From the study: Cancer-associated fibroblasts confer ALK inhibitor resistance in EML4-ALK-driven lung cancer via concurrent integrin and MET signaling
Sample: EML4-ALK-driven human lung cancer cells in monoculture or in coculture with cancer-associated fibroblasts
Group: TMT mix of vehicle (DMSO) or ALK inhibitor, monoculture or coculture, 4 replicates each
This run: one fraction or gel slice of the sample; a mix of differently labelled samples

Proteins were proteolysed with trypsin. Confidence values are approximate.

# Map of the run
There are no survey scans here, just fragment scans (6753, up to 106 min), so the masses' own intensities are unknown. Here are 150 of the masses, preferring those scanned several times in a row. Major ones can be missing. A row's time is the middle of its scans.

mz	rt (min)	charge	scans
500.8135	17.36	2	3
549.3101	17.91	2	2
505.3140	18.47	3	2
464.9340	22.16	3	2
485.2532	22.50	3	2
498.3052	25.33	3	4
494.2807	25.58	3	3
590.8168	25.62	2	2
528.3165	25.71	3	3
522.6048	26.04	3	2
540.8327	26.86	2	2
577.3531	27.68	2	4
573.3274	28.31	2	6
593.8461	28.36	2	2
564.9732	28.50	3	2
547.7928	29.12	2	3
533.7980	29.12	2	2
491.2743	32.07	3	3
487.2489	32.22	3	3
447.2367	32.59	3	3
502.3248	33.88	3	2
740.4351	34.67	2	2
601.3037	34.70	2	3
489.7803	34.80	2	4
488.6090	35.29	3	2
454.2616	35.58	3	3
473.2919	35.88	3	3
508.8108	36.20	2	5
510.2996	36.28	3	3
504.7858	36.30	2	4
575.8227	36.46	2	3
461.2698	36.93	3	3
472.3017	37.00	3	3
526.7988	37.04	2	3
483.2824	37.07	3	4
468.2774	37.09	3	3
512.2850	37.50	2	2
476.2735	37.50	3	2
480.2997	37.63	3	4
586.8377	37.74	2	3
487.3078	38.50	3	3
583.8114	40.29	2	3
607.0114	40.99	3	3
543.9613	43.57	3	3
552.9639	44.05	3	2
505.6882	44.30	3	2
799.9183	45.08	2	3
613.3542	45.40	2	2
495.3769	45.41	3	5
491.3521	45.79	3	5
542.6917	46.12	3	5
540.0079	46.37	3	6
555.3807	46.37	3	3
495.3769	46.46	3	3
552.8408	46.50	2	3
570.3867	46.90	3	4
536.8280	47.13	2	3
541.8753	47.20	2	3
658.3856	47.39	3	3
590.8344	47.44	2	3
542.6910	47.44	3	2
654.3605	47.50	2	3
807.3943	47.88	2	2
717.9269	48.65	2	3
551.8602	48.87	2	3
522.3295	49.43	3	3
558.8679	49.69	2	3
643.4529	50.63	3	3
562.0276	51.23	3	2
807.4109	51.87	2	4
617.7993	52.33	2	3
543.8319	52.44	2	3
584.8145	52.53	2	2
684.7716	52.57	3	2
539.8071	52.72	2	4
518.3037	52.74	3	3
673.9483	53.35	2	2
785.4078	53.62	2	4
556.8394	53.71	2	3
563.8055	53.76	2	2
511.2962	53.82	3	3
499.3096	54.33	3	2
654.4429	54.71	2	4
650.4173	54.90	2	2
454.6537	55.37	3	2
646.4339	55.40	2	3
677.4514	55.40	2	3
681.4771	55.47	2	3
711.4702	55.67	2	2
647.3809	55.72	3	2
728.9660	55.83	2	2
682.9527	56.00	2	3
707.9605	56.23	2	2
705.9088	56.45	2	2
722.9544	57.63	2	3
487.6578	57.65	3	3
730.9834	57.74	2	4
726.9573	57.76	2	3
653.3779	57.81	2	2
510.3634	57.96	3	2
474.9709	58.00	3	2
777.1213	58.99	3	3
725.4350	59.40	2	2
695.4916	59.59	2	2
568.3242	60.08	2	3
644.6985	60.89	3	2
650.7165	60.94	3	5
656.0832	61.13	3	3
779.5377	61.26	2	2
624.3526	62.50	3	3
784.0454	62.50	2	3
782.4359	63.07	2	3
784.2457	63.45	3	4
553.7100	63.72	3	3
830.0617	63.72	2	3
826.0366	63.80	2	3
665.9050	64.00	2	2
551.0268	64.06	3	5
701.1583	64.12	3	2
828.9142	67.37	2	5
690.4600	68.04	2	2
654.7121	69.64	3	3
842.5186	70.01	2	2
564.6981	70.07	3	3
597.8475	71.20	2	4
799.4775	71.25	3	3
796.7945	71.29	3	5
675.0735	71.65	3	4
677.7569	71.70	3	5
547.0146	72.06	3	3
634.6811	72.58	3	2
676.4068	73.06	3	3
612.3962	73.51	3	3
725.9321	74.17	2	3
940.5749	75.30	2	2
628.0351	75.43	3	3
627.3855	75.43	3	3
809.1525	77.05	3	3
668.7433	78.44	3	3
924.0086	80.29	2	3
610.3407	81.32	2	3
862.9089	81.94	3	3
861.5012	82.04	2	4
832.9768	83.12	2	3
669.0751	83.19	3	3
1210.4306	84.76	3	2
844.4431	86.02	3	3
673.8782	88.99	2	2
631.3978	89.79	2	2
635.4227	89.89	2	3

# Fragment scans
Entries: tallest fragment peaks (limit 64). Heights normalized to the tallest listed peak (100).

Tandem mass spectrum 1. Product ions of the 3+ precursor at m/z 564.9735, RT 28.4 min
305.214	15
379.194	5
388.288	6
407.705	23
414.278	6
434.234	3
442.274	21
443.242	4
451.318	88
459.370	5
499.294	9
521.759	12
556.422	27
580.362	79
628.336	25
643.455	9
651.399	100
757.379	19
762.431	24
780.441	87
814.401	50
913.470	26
Matched peaks: 451.318 is y1+, 580.362 is y2+, 651.399 is y3+, 780.441 is y4+, 442.274 is b1+, 499.294 is b2+, 628.336 is b3+, 757.379 is b4+, 379.194 is b4++, 814.401 is b5+, 407.705 is b5++, 913.470 is b6+, 521.759 is b7++, 762.431 is y4-H2O+, 414.278 is a1+, 305.214 is intact tag
Leading candidate: (tmtpro)-HGEEGVEAEK(tmtpro)
P(correct): 99%
From: Damage-control phosphatase ARMT1 (ARMT1, Q9H993)

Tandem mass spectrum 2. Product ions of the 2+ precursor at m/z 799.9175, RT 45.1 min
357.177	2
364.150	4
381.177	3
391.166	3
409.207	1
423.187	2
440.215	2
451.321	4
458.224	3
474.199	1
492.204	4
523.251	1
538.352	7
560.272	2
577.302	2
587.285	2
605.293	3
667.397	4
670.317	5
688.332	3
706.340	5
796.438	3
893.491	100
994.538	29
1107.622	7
Matched peaks: 451.321 is y1+, 538.352 is y2+, 667.397 is y3+, 796.438 is y4+, 893.491 is y5+, 994.538 is y6+, 1107.622 is y7+, 364.150 is b3+, 492.204 is b4+, 605.293 is b5+, 706.340 is b6+, 474.199 is b4-H2O+, 587.285 is b5-H2O+, 688.332 is b6-H2O+, 577.302 is a5+, 357.177 is internal-DQL, 458.224 is internal-DQLT
Leading candidate: TFDQLTPEESK(tmtpro)
P(correct): 99%
From: Calumenin (CALU, O43852)

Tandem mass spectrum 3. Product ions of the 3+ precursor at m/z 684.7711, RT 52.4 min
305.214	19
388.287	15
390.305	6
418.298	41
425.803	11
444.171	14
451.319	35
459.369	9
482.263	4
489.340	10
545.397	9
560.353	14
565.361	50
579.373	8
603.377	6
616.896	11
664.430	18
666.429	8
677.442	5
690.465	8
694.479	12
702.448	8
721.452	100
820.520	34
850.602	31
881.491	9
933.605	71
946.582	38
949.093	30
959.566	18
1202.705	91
Matched peaks: 451.319 is y1+, 565.361 is y2+, 664.430 is y3+, 721.452 is y4+, 820.520 is y5+, 933.605 is y6+, 1202.705 is y9+, 418.298 is b1+, 850.602 is b2+, 425.803 is b2++, 560.353 is b5++, 616.896 is b6++, 666.429 is b7++, 390.305 is a1+, 482.263 is internal-PGDLV, 305.214 is intact tag
Leading candidate: (tmtpro)-LK(tmtpro)PGDLVGVNK(tmtpro)
P(correct): 99%
From: 26S proteasome regulatory subunit 6A (PSMC3, P17980)

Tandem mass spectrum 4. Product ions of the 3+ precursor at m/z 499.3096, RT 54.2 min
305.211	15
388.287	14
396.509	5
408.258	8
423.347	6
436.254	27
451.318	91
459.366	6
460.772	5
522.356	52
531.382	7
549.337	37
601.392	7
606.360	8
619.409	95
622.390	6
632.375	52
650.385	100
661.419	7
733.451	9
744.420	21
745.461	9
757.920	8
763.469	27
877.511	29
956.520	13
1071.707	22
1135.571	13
Matched peaks: 451.318 is y1+, 522.356 is y2+, 619.409 is y3+, 733.451 is y4+, 436.254 is b1+, 549.337 is b2+, 650.385 is b3+, 763.469 is b4+, 877.511 is b5+, 632.375 is b3-H2O+, 745.461 is b4-H2O+, 408.258 is a1+, 622.390 is a3+, 305.211 is intact tag
Leading candidate: (tmtpro)-MLTINPAK(tmtpro)
P(correct): 99%
From: Calcium/calmodulin-dependent protein kinase type II subunit gamma (CAMK2G, Q13555) (or a close relative)

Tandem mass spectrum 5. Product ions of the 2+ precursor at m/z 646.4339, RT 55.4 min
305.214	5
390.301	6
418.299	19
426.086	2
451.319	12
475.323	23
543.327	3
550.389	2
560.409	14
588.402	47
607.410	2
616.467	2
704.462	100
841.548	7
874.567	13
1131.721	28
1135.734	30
Matched peaks: 451.319 is y1+, 550.389 is y2+, 607.410 is y3+, 704.462 is y4+, 874.567 is y6+, 418.299 is b1+, 475.323 is b2+, 588.402 is b3+, 841.548 is b6+, 390.301 is a1+, 560.409 is a3+, 305.214 is intact tag
Leading candidate: (tmtpro)-IGIPGVK(tmtpro)
P(correct): 99%
From: Neuroblast differentiation-associated protein AHNAK (AHNAK, Q09666)

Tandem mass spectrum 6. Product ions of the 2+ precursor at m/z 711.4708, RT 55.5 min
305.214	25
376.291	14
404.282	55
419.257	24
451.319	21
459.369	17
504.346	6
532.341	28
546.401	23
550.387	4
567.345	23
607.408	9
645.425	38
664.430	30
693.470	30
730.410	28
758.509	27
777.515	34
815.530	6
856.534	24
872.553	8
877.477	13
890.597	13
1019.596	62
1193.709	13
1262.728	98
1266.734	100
Matched peaks: 451.319 is y1+, 550.387 is y2+, 607.408 is y3+, 664.430 is y4+, 777.515 is y5+, 890.597 is y6+, 419.257 is b1+, 532.341 is b2+, 645.425 is b3+, 758.509 is b4+, 815.530 is b5+, 872.553 is b6+, 504.346 is a2+, 305.214 is intact tag
Leading candidate: (tmtpro)-NIILGGVK(tmtpro)
P(correct): 99%
From: Ubiquitin-like modifier-activating enzyme 1 (UBA1, P22314)

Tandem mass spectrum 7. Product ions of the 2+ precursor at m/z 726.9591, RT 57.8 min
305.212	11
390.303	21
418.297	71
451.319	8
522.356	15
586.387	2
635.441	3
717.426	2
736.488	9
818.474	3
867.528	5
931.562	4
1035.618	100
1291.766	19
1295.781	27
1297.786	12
Matched peaks: 451.319 is y1+, 522.356 is y2+, 635.441 is y3+, 736.488 is y4+, 867.528 is y5+, 1035.618 is y7+, 418.297 is b1+, 586.387 is b3+, 717.426 is b4+, 818.474 is b5+, 931.562 is b6+, 390.303 is a1+, 305.212 is intact tag
Leading candidate: (tmtpro)-IPAMTIAK(tmtpro)
P(correct): 99%
From: 60 kDa heat shock protein, mitochondrial (HSPD1, P10809)

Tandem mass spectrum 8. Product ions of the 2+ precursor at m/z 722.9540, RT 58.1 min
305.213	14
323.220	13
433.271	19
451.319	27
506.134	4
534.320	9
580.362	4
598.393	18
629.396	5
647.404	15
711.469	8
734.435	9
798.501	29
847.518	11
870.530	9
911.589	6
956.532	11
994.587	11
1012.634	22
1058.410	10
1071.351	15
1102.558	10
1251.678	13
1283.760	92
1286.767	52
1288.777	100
Matched peaks: 451.319 is y1+, 598.393 is y2+, 711.469 is y3+, 798.501 is y4+, 911.589 is y5+, 1012.634 is y6+, 433.271 is b1+, 534.320 is b2+, 647.404 is b3+, 734.435 is b4+, 847.518 is b5+, 994.587 is b6+, 629.396 is b3-H2O+, 305.213 is intact tag
Leading candidate: (tmtpro)-QTISLFK(tmtpro)
P(correct): 99%
From: E3 ubiquitin-protein ligase CBL (CBL, P22681)

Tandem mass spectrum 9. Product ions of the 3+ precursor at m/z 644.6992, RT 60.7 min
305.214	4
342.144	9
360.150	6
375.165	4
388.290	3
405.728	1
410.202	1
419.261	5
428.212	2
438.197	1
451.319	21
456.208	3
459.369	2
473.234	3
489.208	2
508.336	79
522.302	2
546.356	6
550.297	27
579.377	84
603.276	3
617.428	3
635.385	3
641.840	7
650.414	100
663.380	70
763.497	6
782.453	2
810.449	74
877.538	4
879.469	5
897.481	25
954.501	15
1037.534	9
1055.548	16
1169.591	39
Matched peaks: 451.319 is y1+, 508.336 is y2+, 579.377 is y3+, 650.414 is y4+, 763.497 is y5+, 877.538 is y6+, 419.261 is b1+, 550.297 is b2+, 663.380 is b3+, 810.449 is b4+, 897.481 is b5+, 954.501 is b6+, 1055.548 is b7+, 1169.591 is b8+, 879.469 is b5-H2O+, 1037.534 is b7-H2O+, 522.302 is a2+, 635.385 is a3+, 782.453 is a4+, 360.150 is internal-SGTN, 305.214 is intact tag
Leading candidate: (tmtpro)-NMLFSGTNIAAGK(tmtpro)
P(correct): 99%
From: Sarcoplasmic/endoplasmic reticulum calcium ATPase 2 (ATP2A2, P16615) (or a close relative)

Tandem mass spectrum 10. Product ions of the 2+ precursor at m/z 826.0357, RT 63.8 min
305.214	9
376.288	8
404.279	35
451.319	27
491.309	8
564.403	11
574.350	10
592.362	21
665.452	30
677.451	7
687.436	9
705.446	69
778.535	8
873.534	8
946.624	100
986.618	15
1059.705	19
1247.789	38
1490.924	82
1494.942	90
Matched peaks: 451.319 is y1+, 564.403 is y2+, 665.452 is y3+, 778.535 is y4+, 946.624 is y6+, 1059.705 is y7+, 1247.789 is y9+, 404.279 is b1+, 491.309 is b2+, 592.362 is b3+, 705.446 is b4+, 873.534 is b6+, 986.618 is b7+, 574.350 is b3-H2O+, 687.436 is b4-H2O+, 376.288 is a1+, 677.451 is a4+, 305.214 is intact tag
Leading candidate: (tmtpro)-VSTLPAITLK(tmtpro)
P(correct): 99%
From: Cathepsin D (CTSD, P07339)

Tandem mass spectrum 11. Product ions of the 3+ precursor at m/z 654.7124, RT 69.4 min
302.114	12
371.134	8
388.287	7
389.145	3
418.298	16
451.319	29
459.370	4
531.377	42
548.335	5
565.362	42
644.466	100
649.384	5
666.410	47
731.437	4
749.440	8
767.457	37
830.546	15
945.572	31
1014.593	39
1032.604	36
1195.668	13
Matched peaks: 451.319 is y1+, 565.362 is y2+, 666.410 is y3+, 767.457 is y4+, 418.298 is b1+, 531.377 is b2+, 644.466 is b3+, 830.546 is b4+, 945.572 is b5+, 1032.604 is b6+, 1195.668 is b7+, 548.335 is y2-NH3+, 649.384 is y3-NH3+, 749.440 is y4-H2O+, 1014.593 is b6-H2O+, 302.114 is internal-WD, 371.134 is internal-WDS-H2O, 389.145 is internal-WDS
Leading candidate: (tmtpro)-LIIWDSYTTNK(tmtpro)
P(correct): 99%
From: Guanine nucleotide-binding protein G(I)/G(S)/G(T) subunit beta-1 (GNB1, P62873) (or a close relative)

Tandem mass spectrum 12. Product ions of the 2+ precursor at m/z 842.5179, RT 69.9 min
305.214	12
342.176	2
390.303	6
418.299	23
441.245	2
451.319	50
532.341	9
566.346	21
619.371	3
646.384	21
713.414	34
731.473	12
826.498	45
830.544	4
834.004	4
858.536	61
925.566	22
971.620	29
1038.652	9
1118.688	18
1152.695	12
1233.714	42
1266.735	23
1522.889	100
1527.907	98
Matched peaks: 451.319 is y1+, 566.346 is y2+, 713.414 is y3+, 826.498 is y4+, 925.566 is y5+, 1038.652 is y6+, 1152.695 is y7+, 1266.735 is y8+, 418.299 is b1+, 532.341 is b2+, 646.384 is b3+, 858.536 is b5+, 971.620 is b6+, 1118.688 is b7+, 1233.714 is b8+, 390.303 is a1+, 830.544 is a5+, 834.004 is precursor-NH3++, 342.176 is internal-NNL, 441.245 is internal-NNLV, 305.214 is intact tag
Leading candidate: (tmtpro)-LNNLVLFDK(tmtpro)
P(correct): 99%
From: Small ribosomal subunit protein eS25 (RPS25, P62851)

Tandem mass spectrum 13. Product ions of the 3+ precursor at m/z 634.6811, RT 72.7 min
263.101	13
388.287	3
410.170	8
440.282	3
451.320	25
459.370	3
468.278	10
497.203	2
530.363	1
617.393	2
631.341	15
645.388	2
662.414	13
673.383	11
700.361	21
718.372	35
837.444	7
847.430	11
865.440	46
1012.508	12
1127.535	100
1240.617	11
Matched peaks: 451.320 is y1+, 662.414 is y3+, 468.278 is b1+, 631.341 is b2+, 718.372 is b3+, 865.440 is b4+, 1012.508 is b5+, 1127.535 is b6+, 1240.617 is b7+, 530.363 is y2-H2O+, 645.388 is y3-NH3+, 700.361 is b3-H2O+, 847.430 is b4-H2O+, 440.282 is a1+, 837.444 is a4+, 263.101 is internal-FD, 410.170 is internal-FFD, 497.203 is internal-SFFD
Leading candidate: (tmtpro)-YYSFFDLNPK(tmtpro)
P(correct): 99%
From: Fermitin family homolog 2 (FERMT2, Q96AC1) (or a close relative)

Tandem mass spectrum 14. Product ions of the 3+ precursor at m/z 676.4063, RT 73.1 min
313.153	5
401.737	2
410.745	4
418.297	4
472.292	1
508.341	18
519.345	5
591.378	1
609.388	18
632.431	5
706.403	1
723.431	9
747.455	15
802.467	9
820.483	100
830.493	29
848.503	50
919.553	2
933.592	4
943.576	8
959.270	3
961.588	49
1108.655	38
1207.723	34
Matched peaks: 508.341 is y2+, 609.388 is y3+, 723.431 is y4+, 820.483 is y5+, 410.745 is y5++, 919.553 is y6+, 418.297 is b1+, 519.345 is b2+, 632.431 is b3+, 747.455 is b4+, 848.503 is b5+, 961.588 is b6+, 1108.655 is b7+, 1207.723 is b8+, 591.378 is y3-H2O+, 706.403 is y4-NH3+, 802.467 is y5-H2O+, 401.737 is y5-H2O++, 830.493 is b5-H2O+, 943.576 is b6-H2O+, 933.592 is a6+, 313.153 is internal-PNT
Leading candidate: (tmtpro)-LTLDTIFVPNTGK(tmtpro)
P(correct): 99%
From: Non-selective voltage-gated ion channel VDAC3 (VDAC3, Q9Y277)

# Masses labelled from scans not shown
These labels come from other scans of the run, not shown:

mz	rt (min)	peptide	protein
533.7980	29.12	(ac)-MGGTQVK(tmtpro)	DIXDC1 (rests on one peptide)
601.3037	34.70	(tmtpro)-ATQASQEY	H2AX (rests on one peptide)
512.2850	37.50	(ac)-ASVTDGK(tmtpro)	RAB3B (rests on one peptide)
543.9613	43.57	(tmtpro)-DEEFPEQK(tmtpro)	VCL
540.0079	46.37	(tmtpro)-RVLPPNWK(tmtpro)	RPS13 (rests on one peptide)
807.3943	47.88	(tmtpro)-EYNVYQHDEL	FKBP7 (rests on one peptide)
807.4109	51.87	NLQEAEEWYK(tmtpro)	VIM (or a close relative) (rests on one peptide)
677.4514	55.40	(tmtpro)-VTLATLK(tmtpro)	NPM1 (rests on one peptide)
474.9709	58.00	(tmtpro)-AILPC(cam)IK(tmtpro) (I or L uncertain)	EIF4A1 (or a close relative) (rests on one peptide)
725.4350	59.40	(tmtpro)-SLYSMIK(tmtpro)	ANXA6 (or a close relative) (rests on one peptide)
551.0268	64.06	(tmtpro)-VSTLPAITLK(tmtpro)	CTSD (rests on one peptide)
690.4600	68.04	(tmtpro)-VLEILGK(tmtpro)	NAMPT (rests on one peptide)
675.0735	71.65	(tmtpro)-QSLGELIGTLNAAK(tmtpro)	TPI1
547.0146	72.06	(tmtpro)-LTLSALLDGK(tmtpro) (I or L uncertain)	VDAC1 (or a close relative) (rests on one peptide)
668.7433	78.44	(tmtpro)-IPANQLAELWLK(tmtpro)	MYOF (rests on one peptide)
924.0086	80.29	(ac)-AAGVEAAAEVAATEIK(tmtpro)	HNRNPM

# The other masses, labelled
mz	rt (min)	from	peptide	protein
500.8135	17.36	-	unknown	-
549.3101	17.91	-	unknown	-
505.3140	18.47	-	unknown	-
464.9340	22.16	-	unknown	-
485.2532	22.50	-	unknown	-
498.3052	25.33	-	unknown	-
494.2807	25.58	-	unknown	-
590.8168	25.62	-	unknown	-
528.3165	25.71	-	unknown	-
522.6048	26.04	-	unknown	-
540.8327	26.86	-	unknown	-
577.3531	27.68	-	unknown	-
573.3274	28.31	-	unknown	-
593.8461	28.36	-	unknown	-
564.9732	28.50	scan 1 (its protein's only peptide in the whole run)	(tmtpro)-HGEEGVEAEK(tmtpro)	ARMT1 (rests on one peptide)
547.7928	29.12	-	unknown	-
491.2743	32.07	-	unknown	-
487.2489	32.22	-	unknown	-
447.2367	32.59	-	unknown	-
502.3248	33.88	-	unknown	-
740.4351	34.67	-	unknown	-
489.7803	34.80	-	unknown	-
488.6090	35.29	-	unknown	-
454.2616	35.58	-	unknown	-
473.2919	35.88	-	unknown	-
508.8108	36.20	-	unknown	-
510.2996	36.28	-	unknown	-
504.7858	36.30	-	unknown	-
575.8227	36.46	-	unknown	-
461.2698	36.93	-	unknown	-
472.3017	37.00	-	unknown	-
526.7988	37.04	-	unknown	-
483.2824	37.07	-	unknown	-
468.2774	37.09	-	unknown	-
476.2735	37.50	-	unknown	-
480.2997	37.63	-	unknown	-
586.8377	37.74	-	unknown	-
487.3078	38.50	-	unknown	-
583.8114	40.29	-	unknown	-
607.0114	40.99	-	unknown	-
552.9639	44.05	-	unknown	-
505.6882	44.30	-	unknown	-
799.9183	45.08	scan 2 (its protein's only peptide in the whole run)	TFDQLTPEESK(tmtpro)	CALU (rests on one peptide)
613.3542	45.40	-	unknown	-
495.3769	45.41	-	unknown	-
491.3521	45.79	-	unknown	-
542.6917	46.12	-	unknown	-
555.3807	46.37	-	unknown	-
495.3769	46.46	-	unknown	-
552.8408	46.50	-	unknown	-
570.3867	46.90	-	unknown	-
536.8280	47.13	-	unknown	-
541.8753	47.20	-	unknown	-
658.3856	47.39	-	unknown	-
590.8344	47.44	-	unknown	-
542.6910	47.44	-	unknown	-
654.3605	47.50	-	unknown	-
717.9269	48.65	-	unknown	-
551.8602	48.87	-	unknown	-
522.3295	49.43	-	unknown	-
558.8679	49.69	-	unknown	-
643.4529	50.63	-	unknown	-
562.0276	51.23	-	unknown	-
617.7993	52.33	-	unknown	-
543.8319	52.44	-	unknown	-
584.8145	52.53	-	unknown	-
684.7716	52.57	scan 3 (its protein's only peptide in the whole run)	(tmtpro)-LK(tmtpro)PGDLVGVNK(tmtpro)	PSMC3 (rests on one peptide)
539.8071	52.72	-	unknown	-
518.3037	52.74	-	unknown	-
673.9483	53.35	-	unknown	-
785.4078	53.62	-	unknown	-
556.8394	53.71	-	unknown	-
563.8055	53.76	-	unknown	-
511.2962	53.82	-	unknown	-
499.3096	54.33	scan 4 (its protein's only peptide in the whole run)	(tmtpro)-MLTINPAK(tmtpro)	CAMK2G (or a close relative) (rests on one peptide)
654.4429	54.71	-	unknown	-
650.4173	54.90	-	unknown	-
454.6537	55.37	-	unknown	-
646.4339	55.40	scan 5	(tmtpro)-IGIPGVK(tmtpro)	AHNAK
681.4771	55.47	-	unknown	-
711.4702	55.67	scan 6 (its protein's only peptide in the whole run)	(tmtpro)-NIILGGVK(tmtpro)	UBA1 (rests on one peptide)
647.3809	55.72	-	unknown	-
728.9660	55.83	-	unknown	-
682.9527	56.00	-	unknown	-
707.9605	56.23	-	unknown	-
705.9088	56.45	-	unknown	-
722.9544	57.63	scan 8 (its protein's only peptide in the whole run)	(tmtpro)-QTISLFK(tmtpro)	CBL (rests on one peptide)
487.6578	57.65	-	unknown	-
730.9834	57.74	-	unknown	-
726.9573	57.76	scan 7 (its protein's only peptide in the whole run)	(tmtpro)-IPAMTIAK(tmtpro)	HSPD1 (rests on one peptide)
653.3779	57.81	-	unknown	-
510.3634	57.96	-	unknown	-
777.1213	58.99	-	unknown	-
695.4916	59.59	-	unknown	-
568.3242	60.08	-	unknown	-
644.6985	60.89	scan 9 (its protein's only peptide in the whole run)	(tmtpro)-NMLFSGTNIAAGK(tmtpro)	ATP2A2 (or a close relative) (rests on one peptide)
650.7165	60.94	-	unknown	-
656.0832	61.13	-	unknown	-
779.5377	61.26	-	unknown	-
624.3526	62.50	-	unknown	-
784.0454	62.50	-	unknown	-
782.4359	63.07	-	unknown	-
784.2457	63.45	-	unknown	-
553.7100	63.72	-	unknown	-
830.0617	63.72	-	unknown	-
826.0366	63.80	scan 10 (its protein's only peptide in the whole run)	(tmtpro)-VSTLPAITLK(tmtpro)	CTSD (rests on one peptide)
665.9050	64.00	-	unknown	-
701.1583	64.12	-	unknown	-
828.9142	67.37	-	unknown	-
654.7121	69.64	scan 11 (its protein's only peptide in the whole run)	(tmtpro)-LIIWDSYTTNK(tmtpro)	GNB1 (or a close relative) (rests on one peptide)
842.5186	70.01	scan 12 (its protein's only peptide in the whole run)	(tmtpro)-LNNLVLFDK(tmtpro)	RPS25 (rests on one peptide)
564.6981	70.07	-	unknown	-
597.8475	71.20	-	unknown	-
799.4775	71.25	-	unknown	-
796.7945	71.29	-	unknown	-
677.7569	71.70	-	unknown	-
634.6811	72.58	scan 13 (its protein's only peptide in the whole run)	(tmtpro)-YYSFFDLNPK(tmtpro)	FERMT2 (or a close relative) (rests on one peptide)
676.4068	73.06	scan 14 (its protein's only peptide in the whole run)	(tmtpro)-LTLDTIFVPNTGK(tmtpro)	VDAC3 (rests on one peptide)
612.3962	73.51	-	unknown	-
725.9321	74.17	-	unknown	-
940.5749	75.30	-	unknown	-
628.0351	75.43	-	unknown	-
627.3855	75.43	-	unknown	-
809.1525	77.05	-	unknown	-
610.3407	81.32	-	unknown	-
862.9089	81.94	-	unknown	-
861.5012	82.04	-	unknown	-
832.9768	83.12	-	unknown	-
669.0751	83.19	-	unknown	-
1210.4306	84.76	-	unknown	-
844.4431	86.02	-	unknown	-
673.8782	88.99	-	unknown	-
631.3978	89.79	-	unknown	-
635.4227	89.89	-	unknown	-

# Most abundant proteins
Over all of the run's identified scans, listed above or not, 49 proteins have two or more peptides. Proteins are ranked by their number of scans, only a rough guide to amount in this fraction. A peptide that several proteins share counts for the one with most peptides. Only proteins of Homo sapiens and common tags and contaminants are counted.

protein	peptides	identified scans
Neuroblast differentiation-associated protein AHNAK (AHNAK, Q09666)	7	12
Triosephosphate isomerase (TPI1, P60174)	2	7
Vinculin (VCL, P18206)	2	6
Large ribosomal subunit protein uL10 (RPLP0, P05388)	3	5
ATP synthase F(1) complex subunit beta, mitochondrial (ATP5F1B, P06576)	2	5
Adenosylhomocysteinase (AHCY, P23526)	2	5
E3 ubiquitin-protein ligase RNF213 (RNF213, Q63HN8)	4	4
Phosphoglycerate kinase 1 (PGK1, P00558)	3	4
26S proteasome non-ATPase regulatory subunit 1 (PSMD1, Q99460)	3	4
N-alpha-acetyltransferase 15, NatA auxiliary subunit (NAA15, Q9BXJ9)	2	4
Large ribosomal subunit protein uL30 (RPL7, P18124)	2	4
Filamin-B (FLNB, O75369)	2	4
Heterogeneous nuclear ribonucleoprotein M (HNRNPM, P52272)	2	4
Ras GTPase-activating-like protein IQGAP1 (IQGAP1, P46940)	2	4
NAD(P) transhydrogenase, mitochondrial (NNT, Q13423)	2	4
E3 ubiquitin-protein ligase UBR4 (UBR4, Q5T4S7)	3	3
Thiopurine S-methyltransferase (TPMT, P51580)	2	3
Exportin-T (XPOT, O43592)	2	3
Calreticulin (CALR, P27797)	2	3
Golgi-associated PDZ and coiled-coil motif-containing protein (GOPC, Q9HD26)	2	3
Acyl-coenzyme A thioesterase 1 (ACOT1, Q86TX2) (or a close relative)	2	3
Histone deacetylase 1 (HDAC1, Q13547)	2	3
Serrate RNA effector molecule homolog (SRRT, Q9BXP5)	2	3
Exportin-1 (XPO1, O14980)	2	3
Large ribosomal subunit protein uL4 (RPL4, P36578)	2	3
FACT complex subunit SSRP1 (SSRP1, Q08945)	2	3
DNA repair nuclease/redox regulator APEX1 (APEX1, P27695)	2	3
Cell cycle and apoptosis regulator protein 2 (CCAR2, Q8N163)	2	3
Bifunctional glutamate/proline--tRNA ligase (EPRS1, P07814)	2	3
Collagen alpha-3(VI) chain (COL6A3, P12111)	2	2
Large ribosomal subunit protein uL11m (MRPL11, Q9Y3B7)	2	2
Cullin-4A (CUL4A, Q13619)	2	2
PC4 and SFRS1-interacting protein (PSIP1, O75475)	2	2
Elongator complex protein 1 (ELP1, O95163)	2	2
Solute carrier family 25 member 3 (SLC25A3, Q00325)	2	2
SERPINE1 mRNA-binding protein 1 (SERBP1, Q8NC51)	2	2
Thioredoxin-like protein 1 (TXNL1, O43396)	2	2
Probable ATP-dependent RNA helicase DDX17 (DDX17, Q92841)	2	2
Peroxisomal multifunctional enzyme type 2 (HSD17B4, P51659)	2	2
Protein SCAF11 (SCAF11, Q99590)	2	2
Bleomycin hydrolase (BLMH, Q13867)	2	2
CREB-binding protein (CREBBP, Q92793)	2	2
Golgin subfamily B member 1 (GOLGB1, Q14789)	2	2
StAR-related lipid transfer protein 7, mitochondrial (STARD7, Q9NQZ5)	2	2
Unconventional myosin-Va (MYO5A, Q9Y4I1)	2	2
RNA-binding protein 25 (RBM25, P49756)	2	2
Tumor protein D54 (TPD52L2, O43399)	2	2
WASH complex subunit 5 (WASHC5, Q12768)	2	2
Spectrin alpha chain, non-erythrocytic 1 (SPTAN1, Q13813)	2	2